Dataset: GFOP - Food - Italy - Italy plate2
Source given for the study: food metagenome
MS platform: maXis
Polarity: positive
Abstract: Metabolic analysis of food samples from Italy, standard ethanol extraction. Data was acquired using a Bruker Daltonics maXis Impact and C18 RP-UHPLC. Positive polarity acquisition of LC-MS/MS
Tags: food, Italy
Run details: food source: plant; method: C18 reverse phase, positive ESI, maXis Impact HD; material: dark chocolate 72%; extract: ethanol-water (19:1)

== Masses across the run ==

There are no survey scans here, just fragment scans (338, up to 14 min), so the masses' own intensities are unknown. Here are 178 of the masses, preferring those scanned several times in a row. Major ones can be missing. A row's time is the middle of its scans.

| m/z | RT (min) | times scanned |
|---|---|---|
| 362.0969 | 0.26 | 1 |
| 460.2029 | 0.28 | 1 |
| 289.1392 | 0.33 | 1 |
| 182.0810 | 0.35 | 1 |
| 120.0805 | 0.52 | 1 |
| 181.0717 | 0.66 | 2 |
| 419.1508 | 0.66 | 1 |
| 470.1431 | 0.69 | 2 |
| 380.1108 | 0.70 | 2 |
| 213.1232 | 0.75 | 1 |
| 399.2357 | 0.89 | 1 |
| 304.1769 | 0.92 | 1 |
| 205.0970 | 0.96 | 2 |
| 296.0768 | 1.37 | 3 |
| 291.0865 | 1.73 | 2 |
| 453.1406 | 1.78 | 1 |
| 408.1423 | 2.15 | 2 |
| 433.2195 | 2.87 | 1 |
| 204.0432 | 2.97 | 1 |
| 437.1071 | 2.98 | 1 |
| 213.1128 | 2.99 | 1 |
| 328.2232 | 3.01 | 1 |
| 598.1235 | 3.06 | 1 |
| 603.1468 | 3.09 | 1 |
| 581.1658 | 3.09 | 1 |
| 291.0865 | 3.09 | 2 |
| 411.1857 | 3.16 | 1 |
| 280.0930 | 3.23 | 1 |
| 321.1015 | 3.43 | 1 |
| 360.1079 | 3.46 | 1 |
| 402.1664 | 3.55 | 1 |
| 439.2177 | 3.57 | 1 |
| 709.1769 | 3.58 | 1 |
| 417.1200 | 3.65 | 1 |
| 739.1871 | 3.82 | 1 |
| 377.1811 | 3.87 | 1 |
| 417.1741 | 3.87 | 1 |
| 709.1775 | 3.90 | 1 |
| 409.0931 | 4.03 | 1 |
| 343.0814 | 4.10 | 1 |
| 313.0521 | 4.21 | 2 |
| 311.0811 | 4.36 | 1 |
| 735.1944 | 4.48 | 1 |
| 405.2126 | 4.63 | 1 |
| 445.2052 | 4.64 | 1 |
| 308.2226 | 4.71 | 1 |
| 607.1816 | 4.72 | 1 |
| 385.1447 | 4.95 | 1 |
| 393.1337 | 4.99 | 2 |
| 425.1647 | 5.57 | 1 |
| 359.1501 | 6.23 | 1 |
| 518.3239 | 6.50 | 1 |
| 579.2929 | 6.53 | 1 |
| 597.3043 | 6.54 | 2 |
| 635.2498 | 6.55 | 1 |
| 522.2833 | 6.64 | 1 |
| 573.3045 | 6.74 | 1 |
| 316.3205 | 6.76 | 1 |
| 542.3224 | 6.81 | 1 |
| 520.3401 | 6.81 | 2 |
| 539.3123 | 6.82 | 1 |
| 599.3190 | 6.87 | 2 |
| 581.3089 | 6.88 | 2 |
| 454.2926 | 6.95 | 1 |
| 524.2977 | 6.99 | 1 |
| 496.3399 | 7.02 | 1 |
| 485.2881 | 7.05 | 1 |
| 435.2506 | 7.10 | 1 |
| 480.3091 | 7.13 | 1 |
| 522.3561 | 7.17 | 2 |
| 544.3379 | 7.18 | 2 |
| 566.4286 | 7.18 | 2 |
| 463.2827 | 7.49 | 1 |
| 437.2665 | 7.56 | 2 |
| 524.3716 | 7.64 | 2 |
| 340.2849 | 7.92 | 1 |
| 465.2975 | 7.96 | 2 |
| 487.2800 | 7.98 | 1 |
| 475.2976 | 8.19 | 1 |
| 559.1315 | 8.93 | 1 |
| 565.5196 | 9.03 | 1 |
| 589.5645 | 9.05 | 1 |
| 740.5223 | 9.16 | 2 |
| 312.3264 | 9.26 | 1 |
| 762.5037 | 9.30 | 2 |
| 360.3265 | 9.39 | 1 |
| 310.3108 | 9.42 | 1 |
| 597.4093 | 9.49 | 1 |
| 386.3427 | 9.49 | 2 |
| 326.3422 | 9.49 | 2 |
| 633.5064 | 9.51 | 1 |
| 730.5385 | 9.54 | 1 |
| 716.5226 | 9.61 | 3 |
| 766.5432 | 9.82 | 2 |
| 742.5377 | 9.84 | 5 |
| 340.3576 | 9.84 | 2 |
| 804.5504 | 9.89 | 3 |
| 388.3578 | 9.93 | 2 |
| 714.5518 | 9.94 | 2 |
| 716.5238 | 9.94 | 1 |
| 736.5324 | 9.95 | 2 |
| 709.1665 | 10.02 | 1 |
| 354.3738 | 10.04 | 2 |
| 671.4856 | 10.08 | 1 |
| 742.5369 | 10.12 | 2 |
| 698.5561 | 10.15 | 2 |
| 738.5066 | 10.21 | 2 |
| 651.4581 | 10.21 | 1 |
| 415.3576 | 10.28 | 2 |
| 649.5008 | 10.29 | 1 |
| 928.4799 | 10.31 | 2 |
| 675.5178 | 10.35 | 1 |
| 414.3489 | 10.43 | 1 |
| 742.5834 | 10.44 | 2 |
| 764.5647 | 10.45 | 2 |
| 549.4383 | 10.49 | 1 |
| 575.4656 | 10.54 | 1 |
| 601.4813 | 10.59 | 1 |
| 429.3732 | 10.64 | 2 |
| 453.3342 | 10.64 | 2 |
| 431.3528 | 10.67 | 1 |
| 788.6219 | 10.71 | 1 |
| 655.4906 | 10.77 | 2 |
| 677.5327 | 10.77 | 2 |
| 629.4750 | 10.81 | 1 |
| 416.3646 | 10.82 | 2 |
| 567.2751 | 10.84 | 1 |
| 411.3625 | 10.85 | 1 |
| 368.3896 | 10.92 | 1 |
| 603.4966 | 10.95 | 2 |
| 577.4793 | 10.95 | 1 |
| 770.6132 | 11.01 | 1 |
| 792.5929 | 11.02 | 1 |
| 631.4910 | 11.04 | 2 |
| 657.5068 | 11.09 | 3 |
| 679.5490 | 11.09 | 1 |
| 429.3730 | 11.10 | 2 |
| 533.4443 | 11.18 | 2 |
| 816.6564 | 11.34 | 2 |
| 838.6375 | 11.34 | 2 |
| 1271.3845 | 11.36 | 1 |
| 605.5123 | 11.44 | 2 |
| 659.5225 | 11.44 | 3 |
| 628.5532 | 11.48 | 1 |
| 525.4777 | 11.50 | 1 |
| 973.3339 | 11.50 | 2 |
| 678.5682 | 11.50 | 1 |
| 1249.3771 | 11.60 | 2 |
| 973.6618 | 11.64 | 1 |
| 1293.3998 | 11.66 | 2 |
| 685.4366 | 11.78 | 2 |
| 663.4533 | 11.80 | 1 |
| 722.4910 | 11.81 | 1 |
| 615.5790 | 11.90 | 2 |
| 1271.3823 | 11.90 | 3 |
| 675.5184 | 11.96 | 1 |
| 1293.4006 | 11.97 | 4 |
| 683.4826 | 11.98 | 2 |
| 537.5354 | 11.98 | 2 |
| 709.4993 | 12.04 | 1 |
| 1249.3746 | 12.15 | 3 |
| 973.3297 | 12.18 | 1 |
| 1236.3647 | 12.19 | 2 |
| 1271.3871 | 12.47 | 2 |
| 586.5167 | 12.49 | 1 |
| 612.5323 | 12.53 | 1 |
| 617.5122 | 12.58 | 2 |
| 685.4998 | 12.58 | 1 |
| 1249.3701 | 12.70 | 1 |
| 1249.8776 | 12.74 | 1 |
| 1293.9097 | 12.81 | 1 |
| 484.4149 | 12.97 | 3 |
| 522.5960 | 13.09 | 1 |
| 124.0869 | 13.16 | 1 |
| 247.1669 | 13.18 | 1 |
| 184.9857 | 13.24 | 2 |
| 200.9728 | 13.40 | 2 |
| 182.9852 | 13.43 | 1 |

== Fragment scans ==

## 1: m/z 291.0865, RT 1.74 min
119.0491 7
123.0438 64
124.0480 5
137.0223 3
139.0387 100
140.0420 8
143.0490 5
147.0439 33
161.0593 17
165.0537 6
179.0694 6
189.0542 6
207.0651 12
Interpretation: epicatechin, C15H14O6, [M+H]+, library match (level 2). SMILES Oc1cc(O)c2c(c1)OC(c1ccc(O)c(O)c1)C(O)C2 Alternative with the same formula: 3`,4,4`,5,7-Pentahydroxyflavan (Oc1cc(O)c2c(c1)OC(c1ccc(O)c(O)c1)CC2O). Belongs to Flavonoids.
Fragment ions: m/z 207.0651 C11H11O4+ (C4H4O2 lost) | m/z 189.0542 C11H9O3+ | m/z 179.0694 C10H11O3+ | m/z 165.0537 C9H9O3+ | m/z 161.0593 C10H9O2+ | m/z 147.0439 C9H7O2+ | m/z 143.0490 C10H7O+ | m/z 139.0387 C7H7O3+ | m/z 137.0223 C7H5O3+ | m/z 123.0438 C7H7O2+ | m/z 119.0491 C8H7O+

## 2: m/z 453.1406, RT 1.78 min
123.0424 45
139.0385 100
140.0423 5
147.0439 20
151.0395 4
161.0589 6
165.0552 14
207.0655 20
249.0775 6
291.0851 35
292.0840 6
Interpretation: [M+H]+ of C21H24O11; a weak lead is Catechin 7-O-glucopyranoside, OCC1OC(Oc2cc(O)c3c(c2)OC(c2ccc(O)c(O)c2)C(O)C3)C(O)C(O)C1O or something close to it. Estimated probability 0.50. Likely class: Flavonoids.
Fragment ions: m/z 291.0851 C15H15O6+ | m/z 207.0655 C11H11O4+ | m/z 165.0552 C9H9O3+ | m/z 161.0589 C10H9O2+ | m/z 151.0395 C8H7O3+ | m/z 147.0439 C9H7O2+ | m/z 139.0385 C7H7O3+

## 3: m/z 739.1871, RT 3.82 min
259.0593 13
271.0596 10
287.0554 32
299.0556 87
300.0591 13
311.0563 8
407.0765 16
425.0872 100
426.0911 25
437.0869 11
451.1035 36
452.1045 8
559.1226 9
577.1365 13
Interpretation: [M+H]+ of C36H34O17; a weak lead is OCC1OC(OC2C3c4c(O)cc(O)cc4OC2(c2ccc(O)c(O)c2)Oc2cc(O)c4c(c23)OC(c2ccc(O)c(O)c2)C(O)C4)C(O)C(O)C1O or something close to it. Estimated probability 0.52. Likely class: Flavonoids.
Fragment ions: m/z 559.1226 C30H23O11+ | m/z 451.1035 C24H19O9+ | m/z 437.0869 C23H17O9+ | m/z 425.0872 C22H17O9+ | m/z 407.0765 C22H15O8+ | m/z 299.0556 C16H11O6+ | m/z 287.0554 C15H11O6+ | m/z 271.0596 C15H11O5+ | m/z 259.0593 C14H11O5+
Ranked candidates for C36H34O17 [M+H]+: 0.13 OCC1OC(OC2C3c4c(O)cc(O)cc4OC2(c2ccc(O)c(O)c2)Oc2cc(O)c4c(c23)OC(c2ccc(O)c(O)c2)C(O)C4)C(O)C(O)C1O | 0.04 OCC1OC(Oc2cc(O)c3c(c2)OC2(c4ccc(O)c(O)c4)Oc4cc(O)c5c(c4C3C2O)OC(c2ccc(O)c(O)c2)C(O)C5)C(O)C(O)C1O (in silico) | 0.83 not listed

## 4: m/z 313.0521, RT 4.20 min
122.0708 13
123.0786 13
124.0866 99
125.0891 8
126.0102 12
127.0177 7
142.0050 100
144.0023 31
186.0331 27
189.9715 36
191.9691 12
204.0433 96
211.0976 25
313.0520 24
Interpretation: Tentatively Cc1cc(C)nc(NS(=O)(=O)c2ccc(N)c(Cl)c2)n1 (C12H13ClN4O2S, [M+H]+). Estimated probability 0.65. Likely class: Benzene and substituted derivatives.
Fragment ions: m/z 313.0520 C12H14ClN4O2S+ precursor | m/z 211.0976 C12H11N4+ | m/z 189.9715 C6H5ClNO2S+ | m/z 186.0331 C6H8N3O2S+ | m/z 142.0050 C6H5ClNO+ | m/z 126.0102 C6H5ClN+ | m/z 124.0866 C6H10N3+ | m/z 123.0786 C6H9N3+• | m/z 122.0708 C6H8N3+
Ranked candidates for C12H13ClN4O2S [M+H]+: 0.65 Cc1cc(C)nc(NS(=O)(=O)c2ccc(N)c(Cl)c2)n1 | 0.05 Cc1cc(C)nc(NS(=O)(=O)c2ccc(N)cc2Cl)n1 | 0.30 not listed

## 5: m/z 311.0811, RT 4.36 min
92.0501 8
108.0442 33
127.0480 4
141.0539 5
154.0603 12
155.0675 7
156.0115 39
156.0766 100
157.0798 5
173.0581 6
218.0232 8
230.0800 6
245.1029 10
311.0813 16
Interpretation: Likely Sulfadimethoxine, COc1cc(NS(=O)(=O)c2ccc(N)cc2)nc(OC)n1 (C12H14N4O4S, [M+H]+). Estimated probability 0.79. Likely class: Benzene and substituted derivatives.
Fragment ions: m/z 311.0813 C12H15N4O4S+ precursor | m/z 245.1029 C12H13N4O2+ (H2O2S lost) | m/z 218.0232 C6H8N3O4S+ (piece *S(=O)(=O)Nc1cc(OC)nc(OC)n1) | m/z 156.0766 C6H10N3O2+ (piece *Nc1cc(OC)nc(OC)n1) | m/z 156.0115 C6H6NO2S+ (piece *S(=O)(=O)c1ccc(N)cc1) | m/z 154.0603 C6H8N3O2+ (piece *Nc1cc(OC)nc(OC)n1) | m/z 141.0539 C7H9O3+ | m/z 108.0442 C6H6NO+ | m/z 92.0501 C6H6N+ (piece *c1ccc(N)cc1)
Ranked candidates for C12H14N4O4S [M+H]+: 0.79 Sulfadimethoxine, COc1cc(NS(=O)(=O)c2ccc(N)cc2)nc(OC)n1 | 0.09 sulphamoprine, COc1cc(OC)nc(NS(=O)(=O)c2ccc(N)cc2)n1 | 0.05 Sulfadoxine, COc1ncnc(NS(=O)(=O)c2ccc(N)cc2)c1OC | 0.07 not listed

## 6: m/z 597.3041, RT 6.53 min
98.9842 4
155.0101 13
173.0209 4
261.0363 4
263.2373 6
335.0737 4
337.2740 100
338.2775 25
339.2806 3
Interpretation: A weak lead: LPI 18:2, C27H49O12P, [M+H]+. Estimated probability 0.67.
Fragment ions: m/z 337.2740 C21H37O3+ | m/z 335.0737 C9H20O11P+ | m/z 263.2373 C18H31O+ | m/z 261.0363 C6H14O9P+ | m/z 173.0209 C3H10O6P+ | m/z 155.0101 C3H8O5P+ | m/z 98.9842 H4O4P+

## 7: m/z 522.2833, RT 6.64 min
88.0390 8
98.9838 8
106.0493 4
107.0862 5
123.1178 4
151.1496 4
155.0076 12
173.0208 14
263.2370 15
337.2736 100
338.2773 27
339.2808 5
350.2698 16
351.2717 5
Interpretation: Probably LPS 18:2, C24H44NO9P, as [M+H]+. Estimated probability 0.72.
Fragment ions: m/z 350.2698 C21H36NO3+ | m/z 337.2736 C21H37O3+ | m/z 263.2370 C18H31O+ | m/z 173.0208 C3H10O6P+ | m/z 107.0862 C8H11+ | m/z 106.0493 C3H8NO3+ | m/z 98.9838 H4O4P+ | m/z 88.0390 C3H6NO2+

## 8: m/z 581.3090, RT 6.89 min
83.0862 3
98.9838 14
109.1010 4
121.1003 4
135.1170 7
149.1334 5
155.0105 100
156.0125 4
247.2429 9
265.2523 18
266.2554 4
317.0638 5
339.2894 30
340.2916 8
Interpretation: A weak lead: LPI 18:1, C27H51O12P, [M+H-H2O]+. Estimated probability 0.54.
Fragment ions: m/z 339.2894 C21H39O3+ | m/z 265.2523 C18H33O+ | m/z 155.0105 C3H8O5P+ | m/z 135.1170 C10H15+ | m/z 121.1003 C9H13+ | m/z 98.9838 H4O4P+

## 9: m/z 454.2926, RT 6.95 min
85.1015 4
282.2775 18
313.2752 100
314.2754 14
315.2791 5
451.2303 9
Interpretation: Level 3: LPE 16:0 | C21H44NO7P | [M+H]+.
Fragment ions: m/z 85.1015 C6H13+

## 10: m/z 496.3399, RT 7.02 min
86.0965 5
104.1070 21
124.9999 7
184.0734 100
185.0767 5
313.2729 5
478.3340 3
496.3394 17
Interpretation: LPC 16:0, C24H50NO7P, [M+H]+; lysophosphatidylcholine by its class-specific fragments. Branching and the place of the chain on the backbone are not determined.
Fragment ions: m/z 496.3394 C24H51NO7P+ precursor | m/z 313.2729 C19H37O3+ | m/z 184.0734 C5H15NO4P+ | m/z 124.9999 C2H6O4P+ | m/z 104.1070 C5H14NO+ | m/z 86.0965 C5H12N+

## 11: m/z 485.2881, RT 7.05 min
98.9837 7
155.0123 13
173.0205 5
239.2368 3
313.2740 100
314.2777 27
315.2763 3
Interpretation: Lipid LPG 16:0 (C22H45O9P, [M+H]+), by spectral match. Belongs to lysophosphatidylglycerol.
Fragment ions: m/z 313.2740 C19H37O3+ | m/z 239.2368 C16H31O+ | m/z 173.0205 C3H10O6P+

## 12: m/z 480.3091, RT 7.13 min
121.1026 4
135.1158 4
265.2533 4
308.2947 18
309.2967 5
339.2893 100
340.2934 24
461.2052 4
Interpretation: lysophosphatidylethanolamine; LPE 18:1; C23H46NO7P; [M+H]+. The chain is known only by its carbons and double bonds.
Fragment ions: m/z 339.2893 C21H39O3+ | m/z 308.2947 C20H38NO+ | m/z 135.1158 C10H15+

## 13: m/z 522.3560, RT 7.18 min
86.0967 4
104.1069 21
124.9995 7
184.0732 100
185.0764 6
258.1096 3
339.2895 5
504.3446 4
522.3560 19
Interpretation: LPC 18:1, C26H52NO7P, [M+H]+; lysophosphatidylcholine by its class-specific fragments.
Fragment ions: m/z 522.3560 C26H53NO7P+ precursor | m/z 504.3446 C26H51NO6P+ (H2O lost) | m/z 339.2895 C21H39O3+ | m/z 184.0732 C5H15NO4P+ | m/z 124.9995 C2H6O4P+ | m/z 104.1069 C5H14NO+

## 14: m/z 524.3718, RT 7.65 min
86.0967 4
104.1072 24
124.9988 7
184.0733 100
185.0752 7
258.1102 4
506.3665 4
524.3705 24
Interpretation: Fragments are those of a lysophosphatidylcholine. Mass fits LPC 18:0, C26H54NO7P, as [M+H]+. Branching and the place of the chain on the backbone are not determined.
Fragment ions: m/z 524.3705 C26H55NO7P+ precursor | m/z 184.0733 C5H15NO4P+ | m/z 124.9988 C2H6O4P+ | m/z 104.1072 C5H14NO+

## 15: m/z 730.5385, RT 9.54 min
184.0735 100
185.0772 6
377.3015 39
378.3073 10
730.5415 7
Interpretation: Level 3: PC 32:2 | C40H76NO8P | [M+H]+.
Fragment ions: m/z 730.5415 C40H77NO8P+ precursor | m/z 184.0735 C5H15NO4P+

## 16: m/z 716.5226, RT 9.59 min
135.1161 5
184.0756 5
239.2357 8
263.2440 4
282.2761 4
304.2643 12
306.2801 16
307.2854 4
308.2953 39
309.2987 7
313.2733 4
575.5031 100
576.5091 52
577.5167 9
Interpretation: Level 3: PE 34:2 | C39H74NO8P | [M+H]+.
Fragment ions: m/z 577.5167 C37H69O4+ | m/z 576.5091 C33H71NO4P+ | m/z 575.5031 C37H67O4+ | m/z 313.2733 C19H37O3+ | m/z 308.2953 C20H38NO+ | m/z 306.2801 C20H36NO+ | m/z 304.2643 C20H34NO+ | m/z 239.2357 C16H31O+ | m/z 135.1161 C10H15+

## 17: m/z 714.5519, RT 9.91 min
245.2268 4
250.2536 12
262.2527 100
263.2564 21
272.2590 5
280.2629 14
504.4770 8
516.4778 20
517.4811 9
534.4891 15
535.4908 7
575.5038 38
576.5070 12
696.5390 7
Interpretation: A weak lead: HexCer 34:2;O3, C40H75NO9, [M+H]+. Estimated probability 0.54.
Fragment ions: m/z 696.5390 C40H74NO8+ (H2O lost) | m/z 575.5038 C37H67O4+ | m/z 534.4891 C34H64NO3+ | m/z 516.4778 C34H62NO2+ | m/z 504.4770 C33H62NO2+ | m/z 280.2629 C18H34NO+ | m/z 272.2590 C16H34NO2+ | m/z 262.2527 C18H32N+ | m/z 250.2536 C17H32N+ | m/z 245.2268 C18H29+

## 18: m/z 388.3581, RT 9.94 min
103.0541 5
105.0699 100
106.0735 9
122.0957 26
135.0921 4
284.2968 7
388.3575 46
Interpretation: [M+H]+ of C26H45NO; a weak lead is N-(2-phenylethyl)octadecanamide, CCCCCCCCCCCCCCCCCC(=O)NCCc1ccccc1 or something close to it. This structure is predicted, not taken from a compound database. Estimated probability 0.67. Likely class: Fatty Acyls.
Fragment ions: m/z 388.3575 C26H46NO+ precursor | m/z 122.0957 C8H12N+ | m/z 105.0699 C8H9+ | m/z 103.0541 C8H7+

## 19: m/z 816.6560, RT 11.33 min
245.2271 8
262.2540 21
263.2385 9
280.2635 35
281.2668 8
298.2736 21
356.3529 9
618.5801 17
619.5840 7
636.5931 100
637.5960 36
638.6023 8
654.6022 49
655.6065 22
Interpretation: A weak lead: HexCer 40:1;O4, C46H89NO10, [M+H]+. Estimated probability 0.67.
Fragment ions: m/z 654.6022 C40H80NO5+ | m/z 636.5931 C40H78NO4+ | m/z 618.5801 C40H76NO3+ | m/z 356.3529 C22H46NO2+ | m/z 298.2736 C18H36NO2+ | m/z 280.2635 C18H34NO+ | m/z 245.2271 C18H29+

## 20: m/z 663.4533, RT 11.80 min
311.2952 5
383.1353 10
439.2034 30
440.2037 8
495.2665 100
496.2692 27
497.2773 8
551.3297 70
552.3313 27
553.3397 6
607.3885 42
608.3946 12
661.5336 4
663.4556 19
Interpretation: Level 2: Tris(2,4-di-tert-butylphenyl)phosphate | C42H63O4P | [M+H]+ | CC(C)(C)c1ccc(OP(=O)(Oc2ccc(C(C)(C)C)cc2C(C)(C)C)Oc2ccc(C(C)(C)C)cc2C(C)(C)C)c(C(C)(C)C)c1. Compound class: Organic phosphoric acids and derivatives.
Fragment ions: m/z 663.4556 C42H64O4P+ precursor | m/z 607.3885 C38H56O4P+ (C4H8 lost) | m/z 551.3297 C34H48O4P+ | m/z 495.2665 C30H40O4P+ | m/z 439.2034 C26H32O4P+

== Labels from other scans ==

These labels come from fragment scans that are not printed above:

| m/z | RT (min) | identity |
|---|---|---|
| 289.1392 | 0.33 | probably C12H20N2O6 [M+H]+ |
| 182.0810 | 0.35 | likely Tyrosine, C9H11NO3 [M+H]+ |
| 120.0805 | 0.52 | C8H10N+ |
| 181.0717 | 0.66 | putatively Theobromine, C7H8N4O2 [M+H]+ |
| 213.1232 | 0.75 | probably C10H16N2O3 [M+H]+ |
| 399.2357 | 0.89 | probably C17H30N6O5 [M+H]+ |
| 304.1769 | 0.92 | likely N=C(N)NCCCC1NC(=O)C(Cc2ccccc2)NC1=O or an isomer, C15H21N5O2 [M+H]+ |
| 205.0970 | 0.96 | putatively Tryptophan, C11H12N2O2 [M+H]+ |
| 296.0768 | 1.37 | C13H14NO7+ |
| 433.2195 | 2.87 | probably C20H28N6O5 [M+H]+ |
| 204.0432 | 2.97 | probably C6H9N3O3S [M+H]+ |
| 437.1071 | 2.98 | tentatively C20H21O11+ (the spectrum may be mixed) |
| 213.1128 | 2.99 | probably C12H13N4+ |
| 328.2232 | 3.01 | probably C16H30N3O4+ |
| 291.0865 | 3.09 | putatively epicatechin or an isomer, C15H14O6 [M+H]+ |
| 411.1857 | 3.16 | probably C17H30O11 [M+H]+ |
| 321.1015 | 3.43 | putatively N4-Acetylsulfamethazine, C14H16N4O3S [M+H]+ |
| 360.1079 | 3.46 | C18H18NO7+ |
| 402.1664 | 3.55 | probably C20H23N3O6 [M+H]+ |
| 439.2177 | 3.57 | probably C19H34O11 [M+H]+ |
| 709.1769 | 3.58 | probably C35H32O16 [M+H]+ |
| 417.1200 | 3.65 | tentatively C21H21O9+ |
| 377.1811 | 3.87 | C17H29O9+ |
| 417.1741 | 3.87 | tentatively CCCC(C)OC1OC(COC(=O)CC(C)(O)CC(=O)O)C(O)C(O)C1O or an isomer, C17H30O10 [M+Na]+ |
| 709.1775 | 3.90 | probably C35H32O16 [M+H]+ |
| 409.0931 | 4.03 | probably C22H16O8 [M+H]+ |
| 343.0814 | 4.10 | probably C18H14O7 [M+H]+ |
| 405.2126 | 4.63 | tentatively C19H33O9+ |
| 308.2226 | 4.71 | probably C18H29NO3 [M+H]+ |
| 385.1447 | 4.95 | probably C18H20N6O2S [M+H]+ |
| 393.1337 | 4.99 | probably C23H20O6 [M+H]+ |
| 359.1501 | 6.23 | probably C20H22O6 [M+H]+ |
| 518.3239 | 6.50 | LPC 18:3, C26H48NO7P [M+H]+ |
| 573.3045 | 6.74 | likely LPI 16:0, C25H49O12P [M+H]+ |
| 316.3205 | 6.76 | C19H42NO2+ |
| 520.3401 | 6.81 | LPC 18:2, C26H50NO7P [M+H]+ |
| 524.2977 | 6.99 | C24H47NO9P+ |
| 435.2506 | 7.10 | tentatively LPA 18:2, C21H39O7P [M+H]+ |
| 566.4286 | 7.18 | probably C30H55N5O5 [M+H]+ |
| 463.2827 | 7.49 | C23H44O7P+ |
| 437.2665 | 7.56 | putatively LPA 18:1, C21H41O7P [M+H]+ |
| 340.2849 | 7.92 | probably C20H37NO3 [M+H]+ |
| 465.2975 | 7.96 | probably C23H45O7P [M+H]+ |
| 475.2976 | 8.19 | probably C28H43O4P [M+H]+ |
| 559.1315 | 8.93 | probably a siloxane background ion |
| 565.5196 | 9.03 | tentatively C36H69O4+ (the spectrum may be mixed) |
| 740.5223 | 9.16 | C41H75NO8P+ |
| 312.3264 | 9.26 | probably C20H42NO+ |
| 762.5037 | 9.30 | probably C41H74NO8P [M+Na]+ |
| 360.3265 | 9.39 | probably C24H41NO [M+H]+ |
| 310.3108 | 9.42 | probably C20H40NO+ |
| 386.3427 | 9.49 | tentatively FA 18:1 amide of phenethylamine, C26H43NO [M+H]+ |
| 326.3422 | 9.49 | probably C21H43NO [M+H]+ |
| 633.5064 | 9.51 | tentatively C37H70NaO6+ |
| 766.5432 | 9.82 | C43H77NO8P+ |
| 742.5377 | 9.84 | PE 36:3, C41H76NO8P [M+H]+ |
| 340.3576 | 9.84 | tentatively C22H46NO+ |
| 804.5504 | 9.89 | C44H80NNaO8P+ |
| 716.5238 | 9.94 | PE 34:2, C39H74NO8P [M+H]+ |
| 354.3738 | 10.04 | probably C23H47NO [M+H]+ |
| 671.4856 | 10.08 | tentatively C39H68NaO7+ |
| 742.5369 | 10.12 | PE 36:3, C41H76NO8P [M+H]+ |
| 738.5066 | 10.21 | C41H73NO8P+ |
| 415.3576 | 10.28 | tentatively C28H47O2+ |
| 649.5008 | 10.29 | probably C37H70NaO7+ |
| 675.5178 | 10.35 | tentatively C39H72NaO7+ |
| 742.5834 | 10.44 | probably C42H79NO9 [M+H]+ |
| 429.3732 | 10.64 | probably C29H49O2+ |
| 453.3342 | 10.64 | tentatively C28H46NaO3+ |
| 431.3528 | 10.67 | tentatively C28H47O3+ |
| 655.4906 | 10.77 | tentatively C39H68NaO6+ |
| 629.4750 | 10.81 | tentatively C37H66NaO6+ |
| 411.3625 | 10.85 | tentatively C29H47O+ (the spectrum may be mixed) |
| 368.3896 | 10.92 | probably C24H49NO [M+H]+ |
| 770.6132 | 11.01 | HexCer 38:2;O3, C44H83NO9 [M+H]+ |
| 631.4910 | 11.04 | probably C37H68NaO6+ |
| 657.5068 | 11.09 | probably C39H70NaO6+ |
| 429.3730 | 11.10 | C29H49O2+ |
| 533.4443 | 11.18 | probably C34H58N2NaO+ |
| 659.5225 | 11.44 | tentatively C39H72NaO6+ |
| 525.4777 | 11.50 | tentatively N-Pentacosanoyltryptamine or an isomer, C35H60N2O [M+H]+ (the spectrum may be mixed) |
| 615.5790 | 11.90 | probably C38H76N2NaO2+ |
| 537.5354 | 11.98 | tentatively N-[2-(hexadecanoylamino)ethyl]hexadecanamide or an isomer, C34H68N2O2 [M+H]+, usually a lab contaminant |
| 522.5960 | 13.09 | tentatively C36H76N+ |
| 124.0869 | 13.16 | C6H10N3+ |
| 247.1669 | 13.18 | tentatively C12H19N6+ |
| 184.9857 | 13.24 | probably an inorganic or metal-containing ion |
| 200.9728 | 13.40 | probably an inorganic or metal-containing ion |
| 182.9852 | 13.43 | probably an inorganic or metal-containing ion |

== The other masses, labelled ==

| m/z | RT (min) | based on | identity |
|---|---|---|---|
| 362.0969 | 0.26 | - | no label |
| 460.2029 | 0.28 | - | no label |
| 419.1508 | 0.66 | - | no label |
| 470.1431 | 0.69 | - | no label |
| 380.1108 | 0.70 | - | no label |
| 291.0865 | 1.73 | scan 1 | putatively epicatechin or an isomer, C15H14O6 [M+H]+ |
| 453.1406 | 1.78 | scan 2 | tentatively Catechin 7-O-glucopyranoside or an isomer, C21H24O11 [M+H]+ |
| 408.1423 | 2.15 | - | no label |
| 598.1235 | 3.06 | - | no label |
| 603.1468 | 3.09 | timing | probably [2M+Na]+ of the molecule that gives 291.0865 (putatively epicatechin or an isomer) |
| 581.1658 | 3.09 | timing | probably [2M+H]+ of the molecule that gives 291.0865 (putatively epicatechin or an isomer) |
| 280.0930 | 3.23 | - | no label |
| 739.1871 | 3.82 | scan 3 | tentatively OCC1OC(OC2C3c4c(O)cc(O)cc4OC2(c2ccc(O)c(O)c2)Oc2cc(O)c4c(c23)OC(c2ccc(O)c(O)c2)C(O)C4)C(O)C(O)C1O or an isomer, C36H34O17 [M+H]+ |
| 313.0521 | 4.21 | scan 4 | tentatively Cc1cc(C)nc(NS(=O)(=O)c2ccc(N)c(Cl)c2)n1, C12H13ClN4O2S [M+H]+, often an added standard |
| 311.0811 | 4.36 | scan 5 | likely Sulfadimethoxine, C12H14N4O4S [M+H]+, often an added standard |
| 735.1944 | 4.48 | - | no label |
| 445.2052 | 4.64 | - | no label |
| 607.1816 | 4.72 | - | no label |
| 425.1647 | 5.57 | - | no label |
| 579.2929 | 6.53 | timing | probably [M+H-H2O]+ of the molecule that gives 597.3043 (tentatively LPI 18:2) |
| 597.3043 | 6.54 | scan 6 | tentatively LPI 18:2, C27H49O12P [M+H]+ |
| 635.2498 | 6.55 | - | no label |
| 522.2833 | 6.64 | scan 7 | likely LPS 18:2, C24H44NO9P [M+H]+ |
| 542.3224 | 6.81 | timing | probably [M+Na]+ of the molecule that gives 520.3401 (LPC 18:2) |
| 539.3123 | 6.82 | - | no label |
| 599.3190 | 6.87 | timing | probably [M+H]+ of the molecule that gives 581.3089 (tentatively LPI 18:1) |
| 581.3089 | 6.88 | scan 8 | tentatively LPI 18:1, C27H51O12P [M+H-H2O]+ |
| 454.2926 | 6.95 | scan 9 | LPE 16:0, C21H44NO7P [M+H]+ |
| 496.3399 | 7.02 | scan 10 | LPC 16:0, C24H50NO7P [M+H]+ |
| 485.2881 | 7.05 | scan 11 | putatively LPG 16:0, C22H45O9P [M+H]+ |
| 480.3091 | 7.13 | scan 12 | LPE 18:1, C23H46NO7P [M+H]+ |
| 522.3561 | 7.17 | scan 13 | LPC 18:1, C26H52NO7P [M+H]+ |
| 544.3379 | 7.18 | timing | probably [M+Na]+ of the molecule that gives 522.3561 (LPC 18:1) |
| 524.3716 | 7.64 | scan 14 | LPC 18:0, C26H54NO7P [M+H]+ |
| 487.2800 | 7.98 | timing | probably [M+Na]+ of the molecule that gives 465.2975 (C23H45O7P) |
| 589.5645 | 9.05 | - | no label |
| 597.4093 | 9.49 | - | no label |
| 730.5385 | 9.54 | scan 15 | PC 32:2, C40H76NO8P [M+H]+ |
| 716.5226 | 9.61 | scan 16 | PE 34:2, C39H74NO8P [M+H]+ |
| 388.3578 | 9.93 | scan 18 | tentatively N-(2-phenylethyl)octadecanamide or an isomer, C26H45NO [M+H]+ |
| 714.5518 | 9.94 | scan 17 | tentatively HexCer 34:2;O3, C40H75NO9 [M+H]+ |
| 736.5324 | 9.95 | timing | probably [M+Na]+ of the molecule that gives 714.5518 (tentatively HexCer 34:2;O3) |
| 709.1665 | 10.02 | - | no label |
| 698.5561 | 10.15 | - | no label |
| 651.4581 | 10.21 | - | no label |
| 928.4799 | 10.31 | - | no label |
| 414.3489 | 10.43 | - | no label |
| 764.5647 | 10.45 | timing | probably [M+Na]+ of the molecule that gives 742.5834 (C42H79NO9) |
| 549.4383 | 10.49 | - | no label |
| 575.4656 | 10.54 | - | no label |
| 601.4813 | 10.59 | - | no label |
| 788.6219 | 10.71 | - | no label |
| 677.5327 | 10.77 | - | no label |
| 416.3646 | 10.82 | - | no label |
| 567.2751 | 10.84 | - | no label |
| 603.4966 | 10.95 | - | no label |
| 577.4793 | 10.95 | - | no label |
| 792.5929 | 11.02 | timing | probably [M+Na]+ of the molecule that gives 770.6132 (HexCer 38:2;O3) |
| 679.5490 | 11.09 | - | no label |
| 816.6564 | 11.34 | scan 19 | tentatively HexCer 40:1;O4, C46H89NO10 [M+H]+ |
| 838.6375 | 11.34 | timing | probably [M+Na]+ of the molecule that gives 816.6564 (tentatively HexCer 40:1;O4) |
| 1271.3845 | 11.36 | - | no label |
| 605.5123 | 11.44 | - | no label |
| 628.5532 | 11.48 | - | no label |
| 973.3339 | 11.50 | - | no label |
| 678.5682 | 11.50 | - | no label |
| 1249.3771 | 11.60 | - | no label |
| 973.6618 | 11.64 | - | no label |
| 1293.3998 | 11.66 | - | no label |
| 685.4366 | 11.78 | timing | probably [M+Na]+ of the molecule that gives 663.4533 (putatively Tris(2,4-di-tert-butylphenyl)phosphate), usually a lab contaminant |
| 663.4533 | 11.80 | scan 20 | putatively Tris(2,4-di-tert-butylphenyl)phosphate, C42H63O4P [M+H]+, usually a lab contaminant |
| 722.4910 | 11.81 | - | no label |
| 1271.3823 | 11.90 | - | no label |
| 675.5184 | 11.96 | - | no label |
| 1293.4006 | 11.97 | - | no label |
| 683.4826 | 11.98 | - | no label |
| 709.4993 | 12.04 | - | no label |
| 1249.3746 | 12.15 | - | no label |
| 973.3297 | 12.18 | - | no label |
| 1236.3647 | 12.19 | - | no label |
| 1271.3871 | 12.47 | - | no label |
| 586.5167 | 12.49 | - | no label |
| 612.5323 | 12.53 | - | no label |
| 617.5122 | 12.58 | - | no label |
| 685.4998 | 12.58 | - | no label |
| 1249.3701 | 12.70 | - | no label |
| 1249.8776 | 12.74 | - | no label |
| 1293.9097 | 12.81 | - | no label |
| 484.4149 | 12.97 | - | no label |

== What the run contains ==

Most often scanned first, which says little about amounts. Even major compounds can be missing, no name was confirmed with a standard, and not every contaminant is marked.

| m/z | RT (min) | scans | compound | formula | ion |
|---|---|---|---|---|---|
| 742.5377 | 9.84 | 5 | PE 36:3 | C41H76NO8P | [M+H]+ |
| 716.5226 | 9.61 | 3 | PE 34:2 | C39H74NO8P | [M+H]+ |
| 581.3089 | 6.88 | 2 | tentatively LPI 18:1 | C27H51O12P | [M+H-H2O]+ |
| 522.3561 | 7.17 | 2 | LPC 18:1 | C26H52NO7P | [M+H]+ |
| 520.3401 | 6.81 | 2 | LPC 18:2 | C26H50NO7P | [M+H]+ |
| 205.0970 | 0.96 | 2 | putatively Tryptophan | C11H12N2O2 | [M+H]+ |
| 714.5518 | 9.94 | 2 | tentatively HexCer 34:2;O3 | C40H75NO9 | [M+H]+ |
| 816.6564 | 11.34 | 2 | tentatively HexCer 40:1;O4 | C46H89NO10 | [M+H]+ |
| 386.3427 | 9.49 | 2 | tentatively FA 18:1 amide of phenethylamine | C26H43NO | [M+H]+ |
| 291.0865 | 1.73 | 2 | putatively epicatechin or an isomer | C15H14O6 | [M+H]+ |
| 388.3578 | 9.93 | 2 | tentatively N-(2-phenylethyl)octadecanamide or an isomer | C26H45NO | [M+H]+ |
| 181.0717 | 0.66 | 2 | putatively Theobromine | C7H8N4O2 | [M+H]+ |
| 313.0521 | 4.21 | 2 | tentatively Cc1cc(C)nc(NS(=O)(=O)c2ccc(N)c(Cl)c2)n1, often an added standard | C12H13ClN4O2S | [M+H]+ |
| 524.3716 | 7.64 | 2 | LPC 18:0 | C26H54NO7P | [M+H]+ |
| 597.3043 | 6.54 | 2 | tentatively LPI 18:2 | C27H49O12P | [M+H]+ |
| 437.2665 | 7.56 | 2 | putatively LPA 18:1 | C21H41O7P | [M+H]+ |
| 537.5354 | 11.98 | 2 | tentatively N-[2-(hexadecanoylamino)ethyl]hexadecanamide or an isomer, usually a lab contaminant | C34H68N2O2 | [M+H]+ |
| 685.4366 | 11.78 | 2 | putatively Tris(2,4-di-tert-butylphenyl)phosphate, usually a lab contaminant | C42H63O4P | probably [M+Na]+ |
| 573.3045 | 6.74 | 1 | likely LPI 16:0 | C25H49O12P | [M+H]+ |
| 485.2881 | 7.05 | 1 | putatively LPG 16:0 | C22H45O9P | [M+H]+ |
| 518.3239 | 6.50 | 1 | LPC 18:3 | C26H48NO7P | [M+H]+ |
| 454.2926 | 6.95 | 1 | LPE 16:0 | C21H44NO7P | [M+H]+ |
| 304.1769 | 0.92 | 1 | likely N=C(N)NCCCC1NC(=O)C(Cc2ccccc2)NC1=O or an isomer | C15H21N5O2 | [M+H]+ |
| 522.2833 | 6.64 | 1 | likely LPS 18:2 | C24H44NO9P | [M+H]+ |
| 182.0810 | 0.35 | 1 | likely Tyrosine | C9H11NO3 | [M+H]+ |
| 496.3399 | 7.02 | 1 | LPC 16:0 | C24H50NO7P | [M+H]+ |
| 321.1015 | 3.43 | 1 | putatively N4-Acetylsulfamethazine | C14H16N4O3S | [M+H]+ |
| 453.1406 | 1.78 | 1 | tentatively Catechin 7-O-glucopyranoside or an isomer | C21H24O11 | [M+H]+ |
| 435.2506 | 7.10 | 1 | tentatively LPA 18:2 | C21H39O7P | [M+H]+ |
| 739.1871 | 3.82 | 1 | tentatively OCC1OC(OC2C3c4c(O)cc(O)cc4OC2(c2ccc(O)c(O)c2)Oc2cc(O)c4c(c23)OC(c2ccc(O)c(O)c2)C(O)C4)C(O)C(O)C1O or an isomer | C36H34O17 | [M+H]+ |
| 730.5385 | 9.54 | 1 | PC 32:2 | C40H76NO8P | [M+H]+ |
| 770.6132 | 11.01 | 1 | HexCer 38:2;O3 | C44H83NO9 | [M+H]+ |
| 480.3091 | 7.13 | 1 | LPE 18:1 | C23H46NO7P | [M+H]+ |
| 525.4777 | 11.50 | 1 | tentatively N-Pentacosanoyltryptamine or an isomer (the spectrum may be mixed) | C35H60N2O | [M+H]+ |
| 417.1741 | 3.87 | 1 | tentatively CCCC(C)OC1OC(COC(=O)CC(C)(O)CC(=O)O)C(O)C(O)C1O or an isomer | C17H30O10 | [M+Na]+ |
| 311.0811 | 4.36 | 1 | likely Sulfadimethoxine, often an added standard | C12H14N4O4S | [M+H]+ |